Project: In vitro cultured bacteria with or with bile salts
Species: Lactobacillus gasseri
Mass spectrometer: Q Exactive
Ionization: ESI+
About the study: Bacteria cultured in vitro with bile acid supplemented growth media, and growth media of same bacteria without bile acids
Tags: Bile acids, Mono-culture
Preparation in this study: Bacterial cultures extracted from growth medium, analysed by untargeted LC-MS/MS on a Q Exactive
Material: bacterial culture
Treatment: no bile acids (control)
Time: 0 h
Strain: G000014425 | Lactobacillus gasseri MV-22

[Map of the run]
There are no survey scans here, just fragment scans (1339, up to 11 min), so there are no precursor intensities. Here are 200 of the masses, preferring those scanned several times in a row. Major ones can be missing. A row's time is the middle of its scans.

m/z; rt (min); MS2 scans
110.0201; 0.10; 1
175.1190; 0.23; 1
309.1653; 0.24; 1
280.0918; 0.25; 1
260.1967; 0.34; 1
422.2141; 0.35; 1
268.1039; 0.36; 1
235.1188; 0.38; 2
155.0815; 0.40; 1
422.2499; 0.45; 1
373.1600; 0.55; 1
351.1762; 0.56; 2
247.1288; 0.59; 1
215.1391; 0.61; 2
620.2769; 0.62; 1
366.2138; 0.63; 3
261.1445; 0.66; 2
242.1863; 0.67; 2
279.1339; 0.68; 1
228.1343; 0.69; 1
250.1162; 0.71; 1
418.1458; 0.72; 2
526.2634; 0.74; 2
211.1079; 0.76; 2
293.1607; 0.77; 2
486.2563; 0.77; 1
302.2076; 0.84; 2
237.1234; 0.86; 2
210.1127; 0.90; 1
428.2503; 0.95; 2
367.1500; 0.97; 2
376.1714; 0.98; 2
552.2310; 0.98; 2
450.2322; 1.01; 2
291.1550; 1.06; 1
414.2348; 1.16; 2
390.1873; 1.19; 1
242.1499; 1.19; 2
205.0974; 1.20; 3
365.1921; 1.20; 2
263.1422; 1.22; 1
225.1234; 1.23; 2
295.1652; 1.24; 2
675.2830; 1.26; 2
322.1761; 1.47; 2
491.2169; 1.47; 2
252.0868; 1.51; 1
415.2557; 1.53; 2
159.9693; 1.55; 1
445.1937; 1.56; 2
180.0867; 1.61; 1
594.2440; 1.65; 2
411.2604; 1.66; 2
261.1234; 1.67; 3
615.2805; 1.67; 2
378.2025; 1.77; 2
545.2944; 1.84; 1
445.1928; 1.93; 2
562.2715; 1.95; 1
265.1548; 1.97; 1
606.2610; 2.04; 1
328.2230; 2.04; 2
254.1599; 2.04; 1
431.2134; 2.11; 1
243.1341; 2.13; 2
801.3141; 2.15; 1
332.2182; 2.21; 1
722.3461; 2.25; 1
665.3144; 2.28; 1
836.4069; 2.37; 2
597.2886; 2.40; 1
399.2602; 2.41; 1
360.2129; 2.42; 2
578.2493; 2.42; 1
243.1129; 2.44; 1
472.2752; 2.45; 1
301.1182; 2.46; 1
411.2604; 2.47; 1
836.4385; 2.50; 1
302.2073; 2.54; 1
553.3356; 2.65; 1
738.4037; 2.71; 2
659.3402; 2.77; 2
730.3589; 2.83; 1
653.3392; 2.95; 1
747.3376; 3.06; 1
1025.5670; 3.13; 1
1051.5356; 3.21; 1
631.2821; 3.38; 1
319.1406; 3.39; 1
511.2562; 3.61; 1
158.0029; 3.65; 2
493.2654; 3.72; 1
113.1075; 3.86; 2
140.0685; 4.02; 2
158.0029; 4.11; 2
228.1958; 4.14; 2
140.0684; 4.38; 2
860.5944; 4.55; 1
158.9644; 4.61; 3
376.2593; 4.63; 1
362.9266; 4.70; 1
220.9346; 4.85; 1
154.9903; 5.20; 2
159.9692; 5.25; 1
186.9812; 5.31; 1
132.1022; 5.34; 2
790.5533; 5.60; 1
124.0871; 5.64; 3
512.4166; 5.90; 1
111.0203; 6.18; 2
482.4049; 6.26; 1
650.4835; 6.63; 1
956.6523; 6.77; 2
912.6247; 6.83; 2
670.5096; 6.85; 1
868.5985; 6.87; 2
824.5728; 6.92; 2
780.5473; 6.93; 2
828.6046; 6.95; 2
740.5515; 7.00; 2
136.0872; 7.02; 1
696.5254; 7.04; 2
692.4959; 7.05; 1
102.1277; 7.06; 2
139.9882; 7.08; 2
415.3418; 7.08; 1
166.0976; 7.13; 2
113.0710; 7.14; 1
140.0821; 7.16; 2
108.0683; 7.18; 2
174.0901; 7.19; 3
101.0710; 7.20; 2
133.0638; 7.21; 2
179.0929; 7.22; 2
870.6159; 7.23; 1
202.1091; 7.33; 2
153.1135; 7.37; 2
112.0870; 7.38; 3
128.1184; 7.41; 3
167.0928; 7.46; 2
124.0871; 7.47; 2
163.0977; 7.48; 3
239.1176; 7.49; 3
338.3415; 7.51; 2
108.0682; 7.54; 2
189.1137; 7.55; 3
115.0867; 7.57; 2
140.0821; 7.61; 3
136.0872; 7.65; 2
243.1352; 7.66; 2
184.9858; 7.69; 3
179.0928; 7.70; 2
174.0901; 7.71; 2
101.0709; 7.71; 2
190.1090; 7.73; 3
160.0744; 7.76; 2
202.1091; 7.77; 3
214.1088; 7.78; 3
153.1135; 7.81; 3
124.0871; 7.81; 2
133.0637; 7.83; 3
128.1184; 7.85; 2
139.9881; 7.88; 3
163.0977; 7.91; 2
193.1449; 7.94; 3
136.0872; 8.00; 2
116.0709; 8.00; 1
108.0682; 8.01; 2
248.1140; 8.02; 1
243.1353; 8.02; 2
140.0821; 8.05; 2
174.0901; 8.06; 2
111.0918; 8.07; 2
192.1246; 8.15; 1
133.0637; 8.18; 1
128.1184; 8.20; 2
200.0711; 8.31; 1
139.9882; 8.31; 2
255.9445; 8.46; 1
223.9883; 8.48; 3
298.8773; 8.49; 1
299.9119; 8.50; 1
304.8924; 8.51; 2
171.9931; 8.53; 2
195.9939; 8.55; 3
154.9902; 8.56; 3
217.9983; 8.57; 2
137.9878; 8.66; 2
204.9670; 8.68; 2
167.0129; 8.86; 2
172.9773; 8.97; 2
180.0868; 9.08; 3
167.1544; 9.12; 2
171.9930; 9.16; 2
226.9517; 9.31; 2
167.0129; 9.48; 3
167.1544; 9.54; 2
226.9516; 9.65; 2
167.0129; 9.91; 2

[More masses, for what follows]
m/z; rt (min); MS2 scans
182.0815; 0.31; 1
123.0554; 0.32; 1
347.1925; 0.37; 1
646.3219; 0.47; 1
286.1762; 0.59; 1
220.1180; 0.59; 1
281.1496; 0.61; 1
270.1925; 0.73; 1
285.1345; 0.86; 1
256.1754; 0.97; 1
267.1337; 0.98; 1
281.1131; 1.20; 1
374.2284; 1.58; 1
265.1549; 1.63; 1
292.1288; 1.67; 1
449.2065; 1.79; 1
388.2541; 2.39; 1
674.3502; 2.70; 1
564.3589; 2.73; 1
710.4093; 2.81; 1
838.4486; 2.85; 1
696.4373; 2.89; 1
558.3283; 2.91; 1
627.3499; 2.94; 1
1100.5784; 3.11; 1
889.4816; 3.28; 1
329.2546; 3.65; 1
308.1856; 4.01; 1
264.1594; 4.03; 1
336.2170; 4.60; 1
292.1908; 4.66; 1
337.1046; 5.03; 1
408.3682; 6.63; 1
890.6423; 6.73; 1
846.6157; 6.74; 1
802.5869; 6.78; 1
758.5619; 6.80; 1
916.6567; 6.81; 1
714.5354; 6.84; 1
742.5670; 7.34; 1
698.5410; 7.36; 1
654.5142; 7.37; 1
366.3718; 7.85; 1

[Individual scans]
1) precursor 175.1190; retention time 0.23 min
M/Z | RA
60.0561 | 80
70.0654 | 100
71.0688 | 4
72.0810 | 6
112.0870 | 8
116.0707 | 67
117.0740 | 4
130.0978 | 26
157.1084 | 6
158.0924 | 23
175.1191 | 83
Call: Arginine, C6H14N4O2, [M+H]+, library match (level 2). SMILES N=C(N)NCCCC(N)C(=O)O No standard was run, so an isomer is possible.
Peak assignments: 175.1191 = C6H15N4O2+ (precursor); 158.0924 = C6H12N3O2+ (NH3 lost); 157.1084 = C6H13N4O+ (H2O lost); 130.0978 = C5H12N3O+ (CH3NO lost); 116.0707 = C5H10NO2+ (CH5N3 lost); 112.0870 = C5H10N3+ (CH5NO2 lost); 72.0810 = C4H10N+; 70.0654 = C4H8N+

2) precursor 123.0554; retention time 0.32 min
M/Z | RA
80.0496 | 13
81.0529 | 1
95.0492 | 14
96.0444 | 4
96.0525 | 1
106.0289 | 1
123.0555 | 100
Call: Best structure, with high confidence: Nicotinamide, NC(=O)c1cccnc1 (C6H6N2O, [M+H]+). Likely class: Pyridines and derivatives.
Structure candidates for C6H6N2O [M+H]+, most likely first: 0.93 Nicotinamide, NC(=O)c1cccnc1; 0.07 none of these
Peak assignments: 123.0555 = C6H7N2O+ (precursor); 106.0289 = C6H4NO+ (NH3 lost); 96.0444 = C5H6NO+ (HCN lost); 80.0496 = C5H6N+ (HNCO lost)

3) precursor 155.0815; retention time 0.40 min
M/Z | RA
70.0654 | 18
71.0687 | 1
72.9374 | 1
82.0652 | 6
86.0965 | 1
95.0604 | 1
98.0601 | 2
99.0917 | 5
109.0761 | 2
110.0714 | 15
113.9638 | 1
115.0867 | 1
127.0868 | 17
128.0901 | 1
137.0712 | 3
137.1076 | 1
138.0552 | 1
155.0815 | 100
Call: Likely Cyclo-prolylglycine, O=C1NCC(=O)N2CCCC12 or a close isomer (C7H10N2O2, [M+H]+). Likely class: Carboxylic acids and derivatives.
Peak assignments: 155.0815 = C7H11N2O2+ (precursor); 138.0552 = C7H8NO2+ (NH3 lost); 137.0712 = C7H9N2O+ (H2O lost); 127.0868 = C6H11N2O+ (CO lost); 109.0761 = C6H9N2+ (CH2O2 lost); 99.0917 = C5H11N2+ (C2O2 lost); 98.0601 = C5H8NO+ (C2H3NO lost); 95.0604 = C5H7N2+ (C2H4O2 lost); 82.0652 = C5H8N+ (C2H3NO2 lost); 70.0654 = C4H8N+ (C3H3NO2 lost)

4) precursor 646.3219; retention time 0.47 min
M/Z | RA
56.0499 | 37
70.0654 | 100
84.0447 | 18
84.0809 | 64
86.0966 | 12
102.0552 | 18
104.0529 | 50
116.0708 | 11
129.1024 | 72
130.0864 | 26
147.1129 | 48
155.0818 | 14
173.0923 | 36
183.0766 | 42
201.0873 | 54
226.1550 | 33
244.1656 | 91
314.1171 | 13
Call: [M+H]+ of C27H47N7O9S; a weak lead is CSCCC(NC(=O)C(C)NC(=O)C(N)CCC(=O)O)C(=O)NC(C)C(=O)N1CCCC1C(=O)NC(CCCCN)C(=O)O or something close to it. Likely class: Polypeptides.
Peak assignments: 244.1656 = C11H22N3O3+; 226.1550 = C11H20N3O2+; 201.0873 = C8H13N2O4+; 183.0766 = C8H11N2O3+; 173.0923 = C7H13N2O3+; 155.0818 = C7H11N2O2+; 147.1129 = C6H15N2O2+; 130.0864 = C6H12NO2+; 129.1024 = C6H13N2O+; 116.0708 = C5H10NO2+; 104.0529 = C4H10NS+; 102.0552 = C4H8NO2+; 86.0966 = C5H12N+; 84.0809 = C5H10N+; 84.0447 = C4H6NO+; 70.0654 = C4H8N+; 56.0499 = C3H6N+

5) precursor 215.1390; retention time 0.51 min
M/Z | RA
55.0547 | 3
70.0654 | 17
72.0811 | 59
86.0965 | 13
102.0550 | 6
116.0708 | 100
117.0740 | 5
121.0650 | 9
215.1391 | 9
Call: Level 2: Valylproline | C10H18N2O3 | [M+H]+ | CC(C)C(N)C(=O)N1CCCC1C(=O)O Stereochemistry is not determined.
Peak assignments: 215.1391 = C10H19N2O3+ (precursor); 116.0708 = C5H10NO2+ (C5H9NO lost); 86.0965 = C5H12N+; 72.0811 = C4H10N+ valine immonium; 70.0654 = C4H8N+ pyrrolinium (proline/pyrrolidine immonium); 55.0547 = C4H7+

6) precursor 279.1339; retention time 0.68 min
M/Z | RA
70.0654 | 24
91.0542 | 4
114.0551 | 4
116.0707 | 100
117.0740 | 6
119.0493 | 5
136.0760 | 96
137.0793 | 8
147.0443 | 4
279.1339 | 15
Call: [M+H]+, C14H18N2O4, NC(Cc1ccc(O)cc1)C(=O)N1CCCC1C(=O)O, tyrosyl-proline [level 2]. (Carboxylic acids and derivatives).
Peak assignments: 279.1339 = C14H19N2O4+ (precursor); 147.0443 = C9H7O2+; 136.0760 = C8H10NO+ tyrosine immonium; 119.0493 = C8H7O+; 116.0707 = C5H10NO2+; 114.0551 = C5H8NO2+; 91.0542 = C7H7+ benzyl/tropylium; 70.0654 = C4H8N+ pyrrolinium (proline/pyrrolidine immonium)

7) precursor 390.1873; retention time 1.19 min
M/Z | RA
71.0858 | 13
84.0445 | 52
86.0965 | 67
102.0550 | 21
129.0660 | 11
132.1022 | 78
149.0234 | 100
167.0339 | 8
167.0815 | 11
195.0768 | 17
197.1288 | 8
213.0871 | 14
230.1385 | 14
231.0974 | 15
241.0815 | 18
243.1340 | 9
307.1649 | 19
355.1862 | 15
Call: [M+H]+ of C16H27N3O8; a weak lead is Glu-Glu-Leu, CC(C)CC(NC(=O)C(CCC(=O)O)NC(=O)C(N)CCC(=O)O)C(=O)O or something close to it. Likely class: Polypeptides.
Structure candidates for C16H27N3O8 [M+H]+, most likely first: 0.34 Glu-Glu-Leu, CC(C)CC(NC(=O)C(CCC(=O)O)NC(=O)C(N)CCC(=O)O)C(=O)O; 0.10 Glu-Glu-Ile, CCC(C)C(NC(=O)C(CCC(=O)O)NC(=O)C(N)CCC(=O)O)C(=O)O; 0.56 none of these
Peak assignments: 243.1340 = C11H19N2O4+; 241.0815 = C10H13N2O5+; 231.0974 = C9H15N2O5+; 230.1385 = C11H20NO4+; 213.0871 = C9H13N2O4+; 197.1288 = C10H17N2O2+; 195.0768 = C9H11N2O3+; 167.0815 = C8H11N2O2+; 167.0339 = C8H7O4+; 149.0234 = C8H5O3+; 132.1022 = C6H14NO2+; 129.0660 = C5H9N2O2+; 102.0550 = C4H8NO2+; 86.0965 = C5H12N+; 84.0445 = C4H6NO+; 71.0858 = C5H11+

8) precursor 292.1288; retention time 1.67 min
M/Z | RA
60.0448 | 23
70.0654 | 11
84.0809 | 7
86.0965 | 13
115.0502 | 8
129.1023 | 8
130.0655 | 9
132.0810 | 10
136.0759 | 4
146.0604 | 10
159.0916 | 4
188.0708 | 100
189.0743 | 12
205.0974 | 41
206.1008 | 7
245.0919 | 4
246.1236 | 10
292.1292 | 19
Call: Likely NC(CO)C(=O)NC(Cc1c[nH]c2ccccc12)C(=O)O or a close isomer (C14H17N3O4, [M+H]+). Likely class: Carboxylic acids and derivatives.
Peak assignments: 292.1292 = C14H18N3O4+ (precursor); 246.1236 = C13H16N3O2+ (CH2O2 lost); 205.0974 = C11H13N2O2+ (C3H5NO2 lost); 188.0708 = C11H10NO2+; 159.0916 = C10H11N2+; 146.0604 = C9H8NO+; 132.0810 = C9H10N+; 130.0655 = C9H8N+; 129.1023 = C6H13N2O+; 115.0502 = C4H7N2O2+; 86.0965 = C5H12N+; 84.0809 = C5H10N+; 70.0654 = C4H8N+; 60.0448 = C2H6NO+

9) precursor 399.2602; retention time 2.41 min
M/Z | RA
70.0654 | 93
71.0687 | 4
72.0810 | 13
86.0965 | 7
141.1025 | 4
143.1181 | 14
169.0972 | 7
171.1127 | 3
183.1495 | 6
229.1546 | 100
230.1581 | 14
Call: [M+H]+ of C19H34N4O5; a weak lead is CCC(C)C(NC(=O)C1CCCN1C(=O)C(NC(=O)C(C)N)C(C)C)C(=O)O or something close to it.
Structure candidates for C19H34N4O5 [M+H]+, most likely first: 0.36 CCC(C)C(NC(=O)C1CCCN1C(=O)C(NC(=O)C(C)N)C(C)C)C(=O)O; 0.03 CC(C)CC(NC(=O)C1CCCN1C(=O)C(NC(=O)C(C)N)C(C)C)C(=O)O (in silico); 0.61 none of these
Peak assignments: 229.1546 = C11H21N2O3+; 183.1495 = C10H19N2O+; 169.0972 = C8H13N2O2+; 143.1181 = C7H15N2O+; 141.1025 = C7H13N2O+; 86.0965 = C5H12N+; 72.0810 = C4H10N+; 70.0654 = C4H8N+

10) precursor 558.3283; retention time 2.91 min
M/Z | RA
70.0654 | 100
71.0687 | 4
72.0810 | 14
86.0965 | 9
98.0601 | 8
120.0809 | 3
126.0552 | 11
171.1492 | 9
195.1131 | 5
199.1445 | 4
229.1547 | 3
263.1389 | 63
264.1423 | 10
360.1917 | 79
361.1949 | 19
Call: Likely CC(C)C(N)C(=O)NC(C(=O)N1CCCC1C(=O)N1CCCC1C(=O)NC(Cc1ccccc1)C(=O)O)C(C)C or a close isomer (C29H43N5O6, [M+H]+).
Peak assignments: 360.1917 = C19H26N3O4+; 263.1389 = C14H19N2O3+; 199.1445 = C10H19N2O2+; 195.1131 = C10H15N2O2+; 171.1492 = C9H19N2O+; 126.0552 = C6H8NO2+; 98.0601 = C5H8NO+; 86.0965 = C5H12N+; 72.0810 = C4H10N+; 70.0654 = C4H8N+

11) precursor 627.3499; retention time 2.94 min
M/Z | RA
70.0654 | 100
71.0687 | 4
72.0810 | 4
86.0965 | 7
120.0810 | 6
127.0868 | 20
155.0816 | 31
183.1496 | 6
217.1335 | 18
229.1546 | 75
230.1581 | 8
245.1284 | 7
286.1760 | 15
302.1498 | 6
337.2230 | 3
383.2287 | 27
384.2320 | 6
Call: Likely Isoleucine, L-prolyl-phenylalanyl-prolylglycyl-prolyl-, CCC(C)C(NC(=O)C1CCCN1C(=O)CNC(=O)C1CCCN1C(=O)C(Cc1ccccc1)NC(=O)C1CCCN1)C(=O)O or a close isomer (C32H46N6O7, [M+H]+). Likely class: Polypeptides.
Peak assignments: 383.2287 = C18H31N4O5+; 302.1498 = C16H20N3O3+; 286.1760 = C13H24N3O4+; 245.1284 = C14H17N2O2+; 229.1546 = C11H21N2O3+; 217.1335 = C13H17N2O+; 183.1496 = C10H19N2O+; 155.0816 = C7H11N2O2+; 127.0868 = C6H11N2O+; 120.0810 = C8H10N+; 86.0965 = C5H12N+; 72.0810 = C4H10N+; 70.0654 = C4H8N+

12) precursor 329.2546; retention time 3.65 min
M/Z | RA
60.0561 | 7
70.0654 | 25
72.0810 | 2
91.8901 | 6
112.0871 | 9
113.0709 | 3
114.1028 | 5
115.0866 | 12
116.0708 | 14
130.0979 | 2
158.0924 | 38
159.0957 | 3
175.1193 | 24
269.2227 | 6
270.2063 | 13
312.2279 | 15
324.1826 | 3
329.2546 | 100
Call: [M+H]+ of C10:0 N-Acyl Arginine (C16H32N4O3); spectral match. CCCCCCCCCC(=O)NC(CCCN=C(N)N)C(=O)O.
Peak assignments: 329.2546 = C16H33N4O3+ (precursor); 312.2279 = C16H30N3O3+ (NH3 lost); 270.2063 = C15H28NO3+ (CH5N3 lost); 269.2227 = C15H29N2O2+ (CH4N2O lost); 175.1193 = C6H15N4O2+; 158.0924 = C6H12N3O2+; 130.0979 = C5H12N3O+; 116.0708 = C5H10NO2+; 115.0866 = C5H11N2O+; 114.1028 = C5H12N3+; 113.0709 = C5H9N2O+; 112.0871 = C5H10N3+; 72.0810 = C4H10N+; 70.0654 = C4H8N+

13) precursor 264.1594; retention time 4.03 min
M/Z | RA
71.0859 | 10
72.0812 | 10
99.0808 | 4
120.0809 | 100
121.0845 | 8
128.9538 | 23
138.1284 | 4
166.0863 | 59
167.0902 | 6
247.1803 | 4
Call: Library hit: Phe-C6:0; C15H21NO3; [M+H]+; CCCCCC(=O)NC(Cc1ccccc1)C(=O)O.
Peak assignments: 166.0863 = C9H12NO2+ (C6H10O lost); 120.0809 = C8H10N+ phenylalanine immonium; 99.0808 = C6H11O+; 71.0859 = C5H11+

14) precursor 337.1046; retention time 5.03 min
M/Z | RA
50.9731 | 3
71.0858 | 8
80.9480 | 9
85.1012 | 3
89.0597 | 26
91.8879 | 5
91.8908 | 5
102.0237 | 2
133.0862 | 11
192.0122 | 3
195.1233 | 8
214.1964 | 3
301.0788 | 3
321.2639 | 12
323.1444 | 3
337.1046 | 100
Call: Likely Diethylene glycol dibenzoate, O=C(OCCOCCOC(=O)c1ccccc1)c1ccccc1 (C18H18O5, [M+Na]+). Another ion of the same compound would help confirm this.
Peak assignments: 337.1046 = C18H18NaO5+ (precursor); 85.1012 = C6H13+; 71.0858 = C5H11+

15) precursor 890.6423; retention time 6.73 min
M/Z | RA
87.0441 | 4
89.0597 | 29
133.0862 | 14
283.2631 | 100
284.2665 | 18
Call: Likely CCCCCCCCCCCCCCCC(=O)OCCOCCOCCOCCOCCOCCOCCOCCOCCOCCOCCOCCOCCOCCO or a close isomer (C44H88O16, [M+NH4]+).
Peak assignments: 283.2631 = C18H35O2+; 133.0862 = C6H13O3+; 89.0597 = C4H9O2+; 87.0441 = C4H7O2+

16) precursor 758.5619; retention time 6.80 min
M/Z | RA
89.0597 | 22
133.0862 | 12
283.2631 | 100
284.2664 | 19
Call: Likely CCCCCCCCCCCCCCCC(=O)OCCOCCOCCOCCOCCOCCOCCOCCOCCOCCOCCO or a close isomer (C38H76O13, [M+NH4]+). Likely class: Fatty Acyls.
Peak assignments: 283.2631 = C18H35O2+; 133.0862 = C6H13O3+; 89.0597 = C4H9O2+

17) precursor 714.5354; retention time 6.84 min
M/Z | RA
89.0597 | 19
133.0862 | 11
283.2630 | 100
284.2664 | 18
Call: Likely CCCCCCCCCCCCCCCC(=O)OCCOCCOCCOCCOCCOCCOCCOCCOCCOCCO or a close isomer (C36H72O12, [M+NH4]+). Likely class: Fatty Acyls.
Peak assignments: 283.2630 = C18H35O2+; 133.0862 = C6H13O3+; 89.0597 = C4H9O2+

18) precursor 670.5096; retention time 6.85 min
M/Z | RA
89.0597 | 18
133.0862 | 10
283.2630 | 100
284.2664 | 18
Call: Likely CCCCCCCCCCCCCCCC(=O)OCCOCCOCCOCCOCCOCCOCCOCCOCCO or a close isomer (C34H68O11, [M+NH4]+). Likely class: Fatty Acyls.
Peak assignments: 283.2630 = C18H35O2+; 133.0862 = C6H13O3+; 89.0597 = C4H9O2+

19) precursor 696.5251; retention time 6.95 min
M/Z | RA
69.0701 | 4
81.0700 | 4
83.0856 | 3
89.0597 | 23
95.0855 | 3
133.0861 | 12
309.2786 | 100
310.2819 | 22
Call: [M+NH4]+ of C36H70O11; a weak lead is CCCCCCCCC=CCCCCCCCC(=O)OCCOCCOCCOCCOCCOCCOCCOCCOCCO or something close to it.
Peak assignments: 309.2786 = C20H37O2+; 133.0861 = C6H13O3+; 89.0597 = C4H9O2+; 69.0701 = C5H9+

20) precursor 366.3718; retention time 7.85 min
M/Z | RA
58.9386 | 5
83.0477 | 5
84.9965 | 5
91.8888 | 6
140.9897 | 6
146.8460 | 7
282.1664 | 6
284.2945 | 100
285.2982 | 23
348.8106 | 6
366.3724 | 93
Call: [M+H]+ of C24H47NO; a weak lead is N-cyclohexyloctadecanamide, CCCCCCCCCCCCCCCCCC(=O)NC1CCCCC1 or something close to it. A better scan would help confirm this.
Peak assignments: 366.3724 = C24H48NO+ (precursor); 284.2945 = C18H38NO+ (C6H10 lost)

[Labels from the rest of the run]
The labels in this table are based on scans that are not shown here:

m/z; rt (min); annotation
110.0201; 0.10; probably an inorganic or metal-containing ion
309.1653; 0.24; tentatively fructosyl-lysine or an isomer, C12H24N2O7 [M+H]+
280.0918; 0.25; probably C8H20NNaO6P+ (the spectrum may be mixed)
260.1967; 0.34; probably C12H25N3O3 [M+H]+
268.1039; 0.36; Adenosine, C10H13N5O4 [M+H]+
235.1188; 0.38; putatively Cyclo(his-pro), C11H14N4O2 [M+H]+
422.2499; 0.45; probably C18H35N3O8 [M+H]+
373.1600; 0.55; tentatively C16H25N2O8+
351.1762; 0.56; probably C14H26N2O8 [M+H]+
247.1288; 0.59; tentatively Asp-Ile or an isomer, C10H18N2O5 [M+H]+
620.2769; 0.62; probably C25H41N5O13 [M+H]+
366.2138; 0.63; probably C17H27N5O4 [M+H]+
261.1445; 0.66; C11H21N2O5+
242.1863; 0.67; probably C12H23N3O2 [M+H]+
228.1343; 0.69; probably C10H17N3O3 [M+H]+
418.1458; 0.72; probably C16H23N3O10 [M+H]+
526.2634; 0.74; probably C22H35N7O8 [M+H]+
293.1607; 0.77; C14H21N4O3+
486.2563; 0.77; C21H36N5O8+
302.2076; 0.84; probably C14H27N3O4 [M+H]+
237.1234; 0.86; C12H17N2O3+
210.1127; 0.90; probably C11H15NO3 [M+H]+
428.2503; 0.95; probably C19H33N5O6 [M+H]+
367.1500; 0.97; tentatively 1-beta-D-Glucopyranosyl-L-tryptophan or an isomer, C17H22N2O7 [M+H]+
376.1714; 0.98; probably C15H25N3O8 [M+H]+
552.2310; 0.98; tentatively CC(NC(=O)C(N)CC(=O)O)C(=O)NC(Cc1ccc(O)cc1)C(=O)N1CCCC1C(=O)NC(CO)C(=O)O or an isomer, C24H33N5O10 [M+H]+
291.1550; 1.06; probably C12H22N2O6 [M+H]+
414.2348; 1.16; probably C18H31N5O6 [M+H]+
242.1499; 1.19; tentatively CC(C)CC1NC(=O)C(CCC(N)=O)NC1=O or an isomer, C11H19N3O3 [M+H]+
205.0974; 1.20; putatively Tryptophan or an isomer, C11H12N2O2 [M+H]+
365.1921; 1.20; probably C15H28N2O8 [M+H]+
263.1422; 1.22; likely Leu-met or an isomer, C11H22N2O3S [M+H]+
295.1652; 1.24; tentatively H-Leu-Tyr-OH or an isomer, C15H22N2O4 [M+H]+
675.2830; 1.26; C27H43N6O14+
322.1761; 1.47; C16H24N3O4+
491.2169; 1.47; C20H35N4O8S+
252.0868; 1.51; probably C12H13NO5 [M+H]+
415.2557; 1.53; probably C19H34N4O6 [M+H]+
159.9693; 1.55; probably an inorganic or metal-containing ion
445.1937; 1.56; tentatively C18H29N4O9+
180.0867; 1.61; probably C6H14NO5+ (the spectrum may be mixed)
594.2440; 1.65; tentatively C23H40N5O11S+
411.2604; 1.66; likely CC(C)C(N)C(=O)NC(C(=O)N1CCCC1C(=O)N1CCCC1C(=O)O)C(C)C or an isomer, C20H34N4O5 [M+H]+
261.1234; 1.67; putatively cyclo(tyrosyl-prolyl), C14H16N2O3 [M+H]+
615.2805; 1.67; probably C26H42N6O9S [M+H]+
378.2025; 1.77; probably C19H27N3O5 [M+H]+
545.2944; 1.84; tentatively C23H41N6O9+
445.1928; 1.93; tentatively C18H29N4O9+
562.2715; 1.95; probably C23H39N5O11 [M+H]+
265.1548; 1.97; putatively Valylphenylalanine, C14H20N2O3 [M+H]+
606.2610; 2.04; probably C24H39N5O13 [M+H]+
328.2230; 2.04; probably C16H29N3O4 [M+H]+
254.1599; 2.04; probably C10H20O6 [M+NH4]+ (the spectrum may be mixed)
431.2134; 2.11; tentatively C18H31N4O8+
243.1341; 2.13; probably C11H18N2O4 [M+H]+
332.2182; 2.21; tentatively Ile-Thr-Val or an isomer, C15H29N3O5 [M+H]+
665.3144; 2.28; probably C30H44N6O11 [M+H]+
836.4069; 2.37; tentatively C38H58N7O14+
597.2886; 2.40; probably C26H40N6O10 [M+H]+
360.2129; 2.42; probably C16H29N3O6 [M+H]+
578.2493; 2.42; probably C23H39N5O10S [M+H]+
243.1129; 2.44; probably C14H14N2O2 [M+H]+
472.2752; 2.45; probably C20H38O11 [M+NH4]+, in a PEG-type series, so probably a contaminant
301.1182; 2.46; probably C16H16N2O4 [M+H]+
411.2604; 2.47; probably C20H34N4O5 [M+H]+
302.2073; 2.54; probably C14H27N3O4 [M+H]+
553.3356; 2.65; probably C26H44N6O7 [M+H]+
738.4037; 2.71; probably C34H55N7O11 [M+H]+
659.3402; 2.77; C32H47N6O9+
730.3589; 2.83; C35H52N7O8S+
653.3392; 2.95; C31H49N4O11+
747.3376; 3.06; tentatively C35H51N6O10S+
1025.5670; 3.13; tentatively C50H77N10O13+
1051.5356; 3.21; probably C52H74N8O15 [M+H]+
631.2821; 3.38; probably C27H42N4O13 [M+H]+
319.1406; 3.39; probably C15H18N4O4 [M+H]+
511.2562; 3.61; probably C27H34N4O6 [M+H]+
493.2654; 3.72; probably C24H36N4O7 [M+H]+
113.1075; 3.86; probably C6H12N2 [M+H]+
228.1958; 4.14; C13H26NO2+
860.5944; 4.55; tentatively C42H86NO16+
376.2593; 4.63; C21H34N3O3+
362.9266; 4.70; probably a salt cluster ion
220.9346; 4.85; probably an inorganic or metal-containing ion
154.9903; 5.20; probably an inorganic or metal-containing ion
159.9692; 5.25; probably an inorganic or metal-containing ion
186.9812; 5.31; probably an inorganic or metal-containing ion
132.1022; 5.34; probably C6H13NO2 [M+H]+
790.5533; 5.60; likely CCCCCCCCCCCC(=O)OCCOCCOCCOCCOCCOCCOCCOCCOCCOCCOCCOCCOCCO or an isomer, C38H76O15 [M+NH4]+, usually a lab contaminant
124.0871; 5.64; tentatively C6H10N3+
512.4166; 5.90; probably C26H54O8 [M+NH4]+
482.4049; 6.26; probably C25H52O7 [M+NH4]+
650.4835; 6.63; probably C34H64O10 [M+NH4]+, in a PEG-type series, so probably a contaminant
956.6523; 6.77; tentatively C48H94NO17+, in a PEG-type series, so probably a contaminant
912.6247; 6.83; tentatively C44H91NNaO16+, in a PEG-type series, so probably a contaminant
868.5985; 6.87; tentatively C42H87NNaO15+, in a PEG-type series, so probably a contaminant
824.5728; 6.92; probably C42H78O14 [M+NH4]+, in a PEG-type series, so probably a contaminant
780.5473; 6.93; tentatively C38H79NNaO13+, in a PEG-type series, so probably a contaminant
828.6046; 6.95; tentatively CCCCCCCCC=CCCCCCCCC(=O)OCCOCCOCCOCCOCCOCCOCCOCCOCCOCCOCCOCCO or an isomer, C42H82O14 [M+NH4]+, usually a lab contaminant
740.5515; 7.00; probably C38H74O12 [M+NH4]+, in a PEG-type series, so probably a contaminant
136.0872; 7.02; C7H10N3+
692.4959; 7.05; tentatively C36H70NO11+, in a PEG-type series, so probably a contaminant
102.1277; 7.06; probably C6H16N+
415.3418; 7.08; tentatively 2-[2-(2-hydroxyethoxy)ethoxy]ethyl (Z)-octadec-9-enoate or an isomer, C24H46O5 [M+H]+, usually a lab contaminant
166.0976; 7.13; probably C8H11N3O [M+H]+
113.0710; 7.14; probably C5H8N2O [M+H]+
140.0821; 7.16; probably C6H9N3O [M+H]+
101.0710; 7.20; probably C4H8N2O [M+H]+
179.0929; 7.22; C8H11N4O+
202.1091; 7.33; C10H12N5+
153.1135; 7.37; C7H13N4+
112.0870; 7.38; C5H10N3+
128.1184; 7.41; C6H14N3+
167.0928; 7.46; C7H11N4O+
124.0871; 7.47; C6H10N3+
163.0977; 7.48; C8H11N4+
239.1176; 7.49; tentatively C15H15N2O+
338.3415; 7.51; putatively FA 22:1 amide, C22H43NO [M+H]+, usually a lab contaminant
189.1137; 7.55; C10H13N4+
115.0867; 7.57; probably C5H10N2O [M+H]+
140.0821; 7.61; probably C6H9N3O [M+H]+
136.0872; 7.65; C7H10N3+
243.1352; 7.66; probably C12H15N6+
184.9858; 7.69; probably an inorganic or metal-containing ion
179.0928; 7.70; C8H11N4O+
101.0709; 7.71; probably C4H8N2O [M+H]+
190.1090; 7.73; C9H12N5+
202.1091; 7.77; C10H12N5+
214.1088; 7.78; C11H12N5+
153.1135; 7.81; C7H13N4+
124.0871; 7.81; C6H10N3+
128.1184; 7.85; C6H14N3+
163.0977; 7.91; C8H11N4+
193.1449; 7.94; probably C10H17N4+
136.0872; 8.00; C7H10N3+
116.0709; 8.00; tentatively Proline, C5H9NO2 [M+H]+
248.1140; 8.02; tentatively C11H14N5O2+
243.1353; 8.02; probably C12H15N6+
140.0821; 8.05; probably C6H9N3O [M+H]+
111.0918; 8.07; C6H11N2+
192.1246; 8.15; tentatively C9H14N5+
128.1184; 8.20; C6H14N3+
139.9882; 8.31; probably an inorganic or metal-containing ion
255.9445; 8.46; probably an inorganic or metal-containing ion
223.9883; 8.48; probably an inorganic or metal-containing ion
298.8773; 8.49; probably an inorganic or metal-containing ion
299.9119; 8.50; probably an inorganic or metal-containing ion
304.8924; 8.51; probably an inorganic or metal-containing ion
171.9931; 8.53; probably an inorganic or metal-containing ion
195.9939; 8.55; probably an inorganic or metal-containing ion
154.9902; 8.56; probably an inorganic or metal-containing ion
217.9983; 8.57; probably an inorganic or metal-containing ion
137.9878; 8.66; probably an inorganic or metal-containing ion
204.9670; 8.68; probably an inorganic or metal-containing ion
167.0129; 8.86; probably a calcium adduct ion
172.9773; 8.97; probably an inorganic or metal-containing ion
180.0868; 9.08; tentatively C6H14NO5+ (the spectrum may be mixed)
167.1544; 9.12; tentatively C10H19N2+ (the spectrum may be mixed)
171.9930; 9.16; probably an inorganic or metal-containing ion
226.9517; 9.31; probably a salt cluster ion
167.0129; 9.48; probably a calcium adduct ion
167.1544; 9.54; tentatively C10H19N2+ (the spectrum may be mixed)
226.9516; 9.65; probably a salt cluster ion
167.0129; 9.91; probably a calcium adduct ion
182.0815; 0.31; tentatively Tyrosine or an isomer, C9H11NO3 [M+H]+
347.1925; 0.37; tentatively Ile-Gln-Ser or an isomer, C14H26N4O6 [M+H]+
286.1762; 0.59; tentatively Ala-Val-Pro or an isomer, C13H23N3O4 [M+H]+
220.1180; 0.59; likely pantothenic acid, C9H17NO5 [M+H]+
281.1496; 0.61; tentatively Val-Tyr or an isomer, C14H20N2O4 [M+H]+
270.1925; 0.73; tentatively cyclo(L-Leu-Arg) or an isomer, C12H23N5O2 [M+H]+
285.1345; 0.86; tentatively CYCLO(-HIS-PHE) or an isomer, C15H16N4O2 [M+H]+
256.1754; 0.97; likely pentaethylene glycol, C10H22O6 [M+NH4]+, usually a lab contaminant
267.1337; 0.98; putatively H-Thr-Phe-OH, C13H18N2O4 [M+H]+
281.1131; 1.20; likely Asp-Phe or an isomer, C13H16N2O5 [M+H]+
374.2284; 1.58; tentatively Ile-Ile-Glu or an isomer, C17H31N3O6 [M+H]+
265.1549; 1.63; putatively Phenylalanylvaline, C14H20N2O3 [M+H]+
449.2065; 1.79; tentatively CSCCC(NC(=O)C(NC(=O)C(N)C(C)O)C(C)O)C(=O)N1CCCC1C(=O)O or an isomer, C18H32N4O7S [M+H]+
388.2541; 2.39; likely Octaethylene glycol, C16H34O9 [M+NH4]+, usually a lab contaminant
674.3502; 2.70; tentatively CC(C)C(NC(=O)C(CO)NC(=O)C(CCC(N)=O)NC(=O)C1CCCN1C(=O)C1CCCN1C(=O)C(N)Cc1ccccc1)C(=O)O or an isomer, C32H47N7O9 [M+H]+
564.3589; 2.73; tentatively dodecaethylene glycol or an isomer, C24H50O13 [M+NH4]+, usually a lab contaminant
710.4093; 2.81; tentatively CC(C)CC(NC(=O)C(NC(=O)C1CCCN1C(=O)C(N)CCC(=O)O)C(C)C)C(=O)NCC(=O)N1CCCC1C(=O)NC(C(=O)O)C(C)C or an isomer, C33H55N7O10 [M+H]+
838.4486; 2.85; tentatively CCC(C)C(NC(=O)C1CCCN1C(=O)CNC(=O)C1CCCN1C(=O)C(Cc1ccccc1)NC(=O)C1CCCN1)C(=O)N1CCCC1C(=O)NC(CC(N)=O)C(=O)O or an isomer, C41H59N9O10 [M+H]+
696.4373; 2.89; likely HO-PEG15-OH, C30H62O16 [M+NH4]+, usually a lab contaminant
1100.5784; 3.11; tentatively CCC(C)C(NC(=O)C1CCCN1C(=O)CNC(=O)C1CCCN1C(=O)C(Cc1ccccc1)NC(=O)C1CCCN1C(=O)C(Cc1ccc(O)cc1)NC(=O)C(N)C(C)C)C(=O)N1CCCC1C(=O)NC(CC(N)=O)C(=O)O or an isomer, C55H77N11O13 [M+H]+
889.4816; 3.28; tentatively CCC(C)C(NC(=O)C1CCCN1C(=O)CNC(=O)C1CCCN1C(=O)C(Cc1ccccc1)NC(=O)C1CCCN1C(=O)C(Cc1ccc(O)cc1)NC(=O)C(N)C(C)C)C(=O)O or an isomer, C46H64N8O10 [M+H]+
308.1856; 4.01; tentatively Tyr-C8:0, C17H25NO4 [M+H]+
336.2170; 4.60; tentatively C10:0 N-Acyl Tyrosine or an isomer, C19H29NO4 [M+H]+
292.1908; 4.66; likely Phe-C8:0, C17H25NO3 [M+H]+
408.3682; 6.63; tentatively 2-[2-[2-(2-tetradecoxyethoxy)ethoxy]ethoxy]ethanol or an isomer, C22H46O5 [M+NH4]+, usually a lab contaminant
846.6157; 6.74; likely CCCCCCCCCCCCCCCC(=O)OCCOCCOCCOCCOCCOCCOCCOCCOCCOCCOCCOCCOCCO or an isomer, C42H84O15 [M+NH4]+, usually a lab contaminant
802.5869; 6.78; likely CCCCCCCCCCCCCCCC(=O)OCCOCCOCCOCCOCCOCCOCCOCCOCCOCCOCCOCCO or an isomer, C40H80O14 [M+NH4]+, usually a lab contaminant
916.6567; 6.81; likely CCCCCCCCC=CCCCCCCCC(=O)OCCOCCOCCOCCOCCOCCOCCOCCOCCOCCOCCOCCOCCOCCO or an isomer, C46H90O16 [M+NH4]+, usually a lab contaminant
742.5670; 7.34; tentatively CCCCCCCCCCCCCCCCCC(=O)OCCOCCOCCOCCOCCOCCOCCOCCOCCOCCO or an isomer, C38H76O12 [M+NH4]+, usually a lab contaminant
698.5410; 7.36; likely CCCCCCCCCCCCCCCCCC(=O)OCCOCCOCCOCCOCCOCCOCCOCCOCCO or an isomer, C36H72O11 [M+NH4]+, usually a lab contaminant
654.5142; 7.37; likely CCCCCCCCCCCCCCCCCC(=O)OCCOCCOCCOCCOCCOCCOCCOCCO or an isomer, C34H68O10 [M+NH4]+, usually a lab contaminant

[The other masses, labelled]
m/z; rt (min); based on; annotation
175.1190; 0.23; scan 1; putatively Arginine, C6H14N4O2 [M+H]+
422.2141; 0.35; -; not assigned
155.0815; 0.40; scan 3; likely Cyclo-prolylglycine or an isomer, C7H10N2O2 [M+H]+
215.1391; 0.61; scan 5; putatively Valylproline, C10H18N2O3 [M+H]+
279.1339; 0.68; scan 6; putatively tyrosyl-proline, C14H18N2O4 [M+H]+
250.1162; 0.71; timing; probably [M+Na]+ of the molecule that gives 228.1343 (C10H17N3O3)
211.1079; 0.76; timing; probably [M+H-NH3]+ of the molecule that gives 228.1343 (C10H17N3O3)
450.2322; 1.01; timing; probably [M+Na]+ of the molecule that gives 428.2503 (C19H33N5O6)
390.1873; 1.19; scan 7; tentatively Glu-Glu-Leu or an isomer, C16H27N3O8 [M+H]+
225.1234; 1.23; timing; probably [M+H-NH3]+ of the molecule that gives 242.1499 (tentatively CC(C)CC1NC(=O)C(CCC(N)=O)NC1=O or an isomer)
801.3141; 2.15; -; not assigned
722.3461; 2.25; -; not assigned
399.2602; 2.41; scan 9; tentatively CCC(C)C(NC(=O)C1CCCN1C(=O)C(NC(=O)C(C)N)C(C)C)C(=O)O or an isomer, C19H34N4O5 [M+H]+
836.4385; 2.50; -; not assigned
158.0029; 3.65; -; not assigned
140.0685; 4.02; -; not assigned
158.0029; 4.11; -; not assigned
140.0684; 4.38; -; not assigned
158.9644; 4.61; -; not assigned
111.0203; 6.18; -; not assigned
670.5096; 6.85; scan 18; likely CCCCCCCCCCCCCCCC(=O)OCCOCCOCCOCCOCCOCCOCCOCCOCCO or an isomer, C34H68O11 [M+NH4]+, usually a lab contaminant
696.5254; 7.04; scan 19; tentatively CCCCCCCCC=CCCCCCCCC(=O)OCCOCCOCCOCCOCCOCCOCCOCCOCCO or an isomer, C36H70O11 [M+NH4]+, usually a lab contaminant
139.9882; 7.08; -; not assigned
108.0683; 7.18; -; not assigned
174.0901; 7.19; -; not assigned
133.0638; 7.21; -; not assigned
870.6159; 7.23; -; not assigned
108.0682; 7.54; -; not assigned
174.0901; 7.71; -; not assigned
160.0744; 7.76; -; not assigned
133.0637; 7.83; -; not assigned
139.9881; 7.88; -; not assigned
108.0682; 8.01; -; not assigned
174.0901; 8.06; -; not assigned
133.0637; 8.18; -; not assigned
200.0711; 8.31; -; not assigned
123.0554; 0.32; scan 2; Nicotinamide, C6H6N2O [M+H]+
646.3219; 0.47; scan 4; tentatively CSCCC(NC(=O)C(C)NC(=O)C(N)CCC(=O)O)C(=O)NC(C)C(=O)N1CCCC1C(=O)NC(CCCCN)C(=O)O or an isomer, C27H47N7O9S [M+H]+
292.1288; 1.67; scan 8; likely NC(CO)C(=O)NC(Cc1c[nH]c2ccccc12)C(=O)O or an isomer, C14H17N3O4 [M+H]+
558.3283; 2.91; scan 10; likely CC(C)C(N)C(=O)NC(C(=O)N1CCCC1C(=O)N1CCCC1C(=O)NC(Cc1ccccc1)C(=O)O)C(C)C or an isomer, C29H43N5O6 [M+H]+
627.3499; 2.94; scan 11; likely Isoleucine, L-prolyl-phenylalanyl-prolylglycyl-prolyl- or an isomer, C32H46N6O7 [M+H]+
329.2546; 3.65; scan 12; putatively C10:0 N-Acyl Arginine, C16H32N4O3 [M+H]+
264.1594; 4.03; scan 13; putatively Phe-C6:0, C15H21NO3 [M+H]+
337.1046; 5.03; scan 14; likely Diethylene glycol dibenzoate, C18H18O5 [M+Na]+, usually a lab contaminant
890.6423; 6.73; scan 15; likely CCCCCCCCCCCCCCCC(=O)OCCOCCOCCOCCOCCOCCOCCOCCOCCOCCOCCOCCOCCOCCO or an isomer, C44H88O16 [M+NH4]+, usually a lab contaminant
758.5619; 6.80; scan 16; likely CCCCCCCCCCCCCCCC(=O)OCCOCCOCCOCCOCCOCCOCCOCCOCCOCCOCCO or an isomer, C38H76O13 [M+NH4]+, usually a lab contaminant
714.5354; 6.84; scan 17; likely CCCCCCCCCCCCCCCC(=O)OCCOCCOCCOCCOCCOCCOCCOCCOCCOCCO or an isomer, C36H72O12 [M+NH4]+, usually a lab contaminant
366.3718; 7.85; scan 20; tentatively N-cyclohexyloctadecanamide or an isomer, C24H47NO [M+H]+, usually a lab contaminant

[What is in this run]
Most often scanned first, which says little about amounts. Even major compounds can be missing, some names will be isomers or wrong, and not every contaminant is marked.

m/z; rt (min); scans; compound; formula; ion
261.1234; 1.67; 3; putatively cyclo(tyrosyl-prolyl); C14H16N2O3; [M+H]+
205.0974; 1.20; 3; putatively Tryptophan or an isomer; C11H12N2O2; [M+H]+
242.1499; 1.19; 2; tentatively CC(C)CC1NC(=O)C(CCC(N)=O)NC1=O or an isomer; C11H19N3O3; [M+H]+
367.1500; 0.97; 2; tentatively 1-beta-D-Glucopyranosyl-L-tryptophan or an isomer; C17H22N2O7; [M+H]+
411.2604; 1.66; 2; likely CC(C)C(N)C(=O)NC(C(=O)N1CCCC1C(=O)N1CCCC1C(=O)O)C(C)C or an isomer; C20H34N4O5; [M+H]+
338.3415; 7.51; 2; putatively FA 22:1 amide, usually a lab contaminant; C22H43NO; [M+H]+
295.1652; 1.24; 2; tentatively H-Leu-Tyr-OH or an isomer; C15H22N2O4; [M+H]+
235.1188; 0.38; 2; putatively Cyclo(his-pro); C11H14N4O2; [M+H]+
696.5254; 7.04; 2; tentatively CCCCCCCCC=CCCCCCCCC(=O)OCCOCCOCCOCCOCCOCCOCCOCCOCCO or an isomer, usually a lab contaminant; C36H70O11; [M+NH4]+
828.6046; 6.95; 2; tentatively CCCCCCCCC=CCCCCCCCC(=O)OCCOCCOCCOCCOCCOCCOCCOCCOCCOCCOCCOCCO or an isomer, usually a lab contaminant; C42H82O14; [M+NH4]+
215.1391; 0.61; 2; putatively Valylproline; C10H18N2O3; [M+H]+
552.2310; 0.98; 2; tentatively CC(NC(=O)C(N)CC(=O)O)C(=O)NC(Cc1ccc(O)cc1)C(=O)N1CCCC1C(=O)NC(CO)C(=O)O or an isomer; C24H33N5O10; [M+H]+
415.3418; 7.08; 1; tentatively 2-[2-(2-hydroxyethoxy)ethoxy]ethyl (Z)-octadec-9-enoate or an isomer, usually a lab contaminant; C24H46O5; [M+H]+
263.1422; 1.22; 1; likely Leu-met or an isomer; C11H22N2O3S; [M+H]+
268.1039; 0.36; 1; Adenosine; C10H13N5O4; [M+H]+
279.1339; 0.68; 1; putatively tyrosyl-proline; C14H18N2O4; [M+H]+
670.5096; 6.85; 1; likely CCCCCCCCCCCCCCCC(=O)OCCOCCOCCOCCOCCOCCOCCOCCOCCO or an isomer, usually a lab contaminant; C34H68O11; [M+NH4]+
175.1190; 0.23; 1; putatively Arginine; C6H14N4O2; [M+H]+
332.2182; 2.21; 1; tentatively Ile-Thr-Val or an isomer; C15H29N3O5; [M+H]+
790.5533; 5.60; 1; likely CCCCCCCCCCCC(=O)OCCOCCOCCOCCOCCOCCOCCOCCOCCOCCOCCOCCOCCO or an isomer, usually a lab contaminant; C38H76O15; [M+NH4]+
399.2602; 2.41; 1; tentatively CCC(C)C(NC(=O)C1CCCN1C(=O)C(NC(=O)C(C)N)C(C)C)C(=O)O or an isomer; C19H34N4O5; [M+H]+
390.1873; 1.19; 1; tentatively Glu-Glu-Leu or an isomer; C16H27N3O8; [M+H]+
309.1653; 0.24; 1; tentatively fructosyl-lysine or an isomer; C12H24N2O7; [M+H]+
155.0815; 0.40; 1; likely Cyclo-prolylglycine or an isomer; C7H10N2O2; [M+H]+
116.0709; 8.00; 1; tentatively Proline; C5H9NO2; [M+H]+
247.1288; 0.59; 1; tentatively Asp-Ile or an isomer; C10H18N2O5; [M+H]+
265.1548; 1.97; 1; putatively Valylphenylalanine; C14H20N2O3; [M+H]+
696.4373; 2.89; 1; likely HO-PEG15-OH, usually a lab contaminant; C30H62O16; [M+NH4]+
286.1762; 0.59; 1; tentatively Ala-Val-Pro or an isomer; C13H23N3O4; [M+H]+
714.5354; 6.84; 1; likely CCCCCCCCCCCCCCCC(=O)OCCOCCOCCOCCOCCOCCOCCOCCOCCOCCO or an isomer, usually a lab contaminant; C36H72O12; [M+NH4]+
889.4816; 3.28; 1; tentatively CCC(C)C(NC(=O)C1CCCN1C(=O)CNC(=O)C1CCCN1C(=O)C(Cc1ccccc1)NC(=O)C1CCCN1C(=O)C(Cc1ccc(O)cc1)NC(=O)C(N)C(C)C)C(=O)O or an isomer; C46H64N8O10; [M+H]+
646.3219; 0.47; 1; tentatively CSCCC(NC(=O)C(C)NC(=O)C(N)CCC(=O)O)C(=O)NC(C)C(=O)N1CCCC1C(=O)NC(CCCCN)C(=O)O or an isomer; C27H47N7O9S; [M+H]+
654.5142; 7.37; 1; likely CCCCCCCCCCCCCCCCCC(=O)OCCOCCOCCOCCOCCOCCOCCOCCO or an isomer, usually a lab contaminant; C34H68O10; [M+NH4]+
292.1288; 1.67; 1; likely NC(CO)C(=O)NC(Cc1c[nH]c2ccccc12)C(=O)O or an isomer; C14H17N3O4; [M+H]+
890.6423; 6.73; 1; likely CCCCCCCCCCCCCCCC(=O)OCCOCCOCCOCCOCCOCCOCCOCCOCCOCCOCCOCCOCCOCCO or an isomer, usually a lab contaminant; C44H88O16; [M+NH4]+
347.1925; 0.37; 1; tentatively Ile-Gln-Ser or an isomer; C14H26N4O6; [M+H]+
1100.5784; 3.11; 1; tentatively CCC(C)C(NC(=O)C1CCCN1C(=O)CNC(=O)C1CCCN1C(=O)C(Cc1ccccc1)NC(=O)C1CCCN1C(=O)C(Cc1ccc(O)cc1)NC(=O)C(N)C(C)C)C(=O)N1CCCC1C(=O)NC(CC(N)=O)C(=O)O or an isomer; C55H77N11O13; [M+H]+
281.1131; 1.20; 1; likely Asp-Phe or an isomer; C13H16N2O5; [M+H]+
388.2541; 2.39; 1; likely Octaethylene glycol, usually a lab contaminant; C16H34O9; [M+NH4]+
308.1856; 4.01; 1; tentatively Tyr-C8:0; C17H25NO4; [M+H]+
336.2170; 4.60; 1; tentatively C10:0 N-Acyl Tyrosine or an isomer; C19H29NO4; [M+H]+
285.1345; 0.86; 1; tentatively CYCLO(-HIS-PHE) or an isomer; C15H16N4O2; [M+H]+
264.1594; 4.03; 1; putatively Phe-C6:0; C15H21NO3; [M+H]+
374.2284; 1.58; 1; tentatively Ile-Ile-Glu or an isomer; C17H31N3O6; [M+H]+
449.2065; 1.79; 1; tentatively CSCCC(NC(=O)C(NC(=O)C(N)C(C)O)C(C)O)C(=O)N1CCCC1C(=O)O or an isomer; C18H32N4O7S; [M+H]+
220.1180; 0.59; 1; likely pantothenic acid; C9H17NO5; [M+H]+
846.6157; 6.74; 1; likely CCCCCCCCCCCCCCCC(=O)OCCOCCOCCOCCOCCOCCOCCOCCOCCOCCOCCOCCOCCO or an isomer, usually a lab contaminant; C42H84O15; [M+NH4]+
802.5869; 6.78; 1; likely CCCCCCCCCCCCCCCC(=O)OCCOCCOCCOCCOCCOCCOCCOCCOCCOCCOCCOCCO or an isomer, usually a lab contaminant; C40H80O14; [M+NH4]+
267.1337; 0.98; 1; putatively H-Thr-Phe-OH; C13H18N2O4; [M+H]+
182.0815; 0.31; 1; tentatively Tyrosine or an isomer; C9H11NO3; [M+H]+
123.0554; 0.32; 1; Nicotinamide; C6H6N2O; [M+H]+
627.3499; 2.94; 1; likely Isoleucine, L-prolyl-phenylalanyl-prolylglycyl-prolyl- or an isomer; C32H46N6O7; [M+H]+
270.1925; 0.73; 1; tentatively cyclo(L-Leu-Arg) or an isomer; C12H23N5O2; [M+H]+
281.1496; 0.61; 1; tentatively Val-Tyr or an isomer; C14H20N2O4; [M+H]+
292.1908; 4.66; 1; likely Phe-C8:0; C17H25NO3; [M+H]+
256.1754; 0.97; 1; likely pentaethylene glycol, usually a lab contaminant; C10H22O6; [M+NH4]+
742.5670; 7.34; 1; tentatively CCCCCCCCCCCCCCCCCC(=O)OCCOCCOCCOCCOCCOCCOCCOCCOCCOCCO or an isomer, usually a lab contaminant; C38H76O12; [M+NH4]+
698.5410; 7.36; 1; likely CCCCCCCCCCCCCCCCCC(=O)OCCOCCOCCOCCOCCOCCOCCOCCOCCO or an isomer, usually a lab contaminant; C36H72O11; [M+NH4]+
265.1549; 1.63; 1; putatively Phenylalanylvaline; C14H20N2O3; [M+H]+
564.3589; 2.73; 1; tentatively dodecaethylene glycol or an isomer, usually a lab contaminant; C24H50O13; [M+NH4]+
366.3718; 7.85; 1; tentatively N-cyclohexyloctadecanamide or an isomer, usually a lab contaminant; C24H47NO; [M+H]+
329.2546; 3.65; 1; putatively C10:0 N-Acyl Arginine; C16H32N4O3; [M+H]+
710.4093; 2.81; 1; tentatively CC(C)CC(NC(=O)C(NC(=O)C1CCCN1C(=O)C(N)CCC(=O)O)C(C)C)C(=O)NCC(=O)N1CCCC1C(=O)NC(C(=O)O)C(C)C or an isomer; C33H55N7O10; [M+H]+
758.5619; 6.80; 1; likely CCCCCCCCCCCCCCCC(=O)OCCOCCOCCOCCOCCOCCOCCOCCOCCOCCOCCO or an isomer, usually a lab contaminant; C38H76O13; [M+NH4]+
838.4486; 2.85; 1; tentatively CCC(C)C(NC(=O)C1CCCN1C(=O)CNC(=O)C1CCCN1C(=O)C(Cc1ccccc1)NC(=O)C1CCCN1)C(=O)N1CCCC1C(=O)NC(CC(N)=O)C(=O)O or an isomer; C41H59N9O10; [M+H]+
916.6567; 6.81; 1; likely CCCCCCCCC=CCCCCCCCC(=O)OCCOCCOCCOCCOCCOCCOCCOCCOCCOCCOCCOCCOCCOCCO or an isomer, usually a lab contaminant; C46H90O16; [M+NH4]+
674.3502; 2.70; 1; tentatively CC(C)C(NC(=O)C(CO)NC(=O)C(CCC(N)=O)NC(=O)C1CCCN1C(=O)C1CCCN1C(=O)C(N)Cc1ccccc1)C(=O)O or an isomer; C32H47N7O9; [M+H]+
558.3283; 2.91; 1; likely CC(C)C(N)C(=O)NC(C(=O)N1CCCC1C(=O)N1CCCC1C(=O)NC(Cc1ccccc1)C(=O)O)C(C)C or an isomer; C29H43N5O6; [M+H]+
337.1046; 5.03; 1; likely Diethylene glycol dibenzoate, usually a lab contaminant; C18H18O5; [M+Na]+
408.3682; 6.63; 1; tentatively 2-[2-[2-(2-tetradecoxyethoxy)ethoxy]ethoxy]ethanol or an isomer, usually a lab contaminant; C22H46O5; [M+NH4]+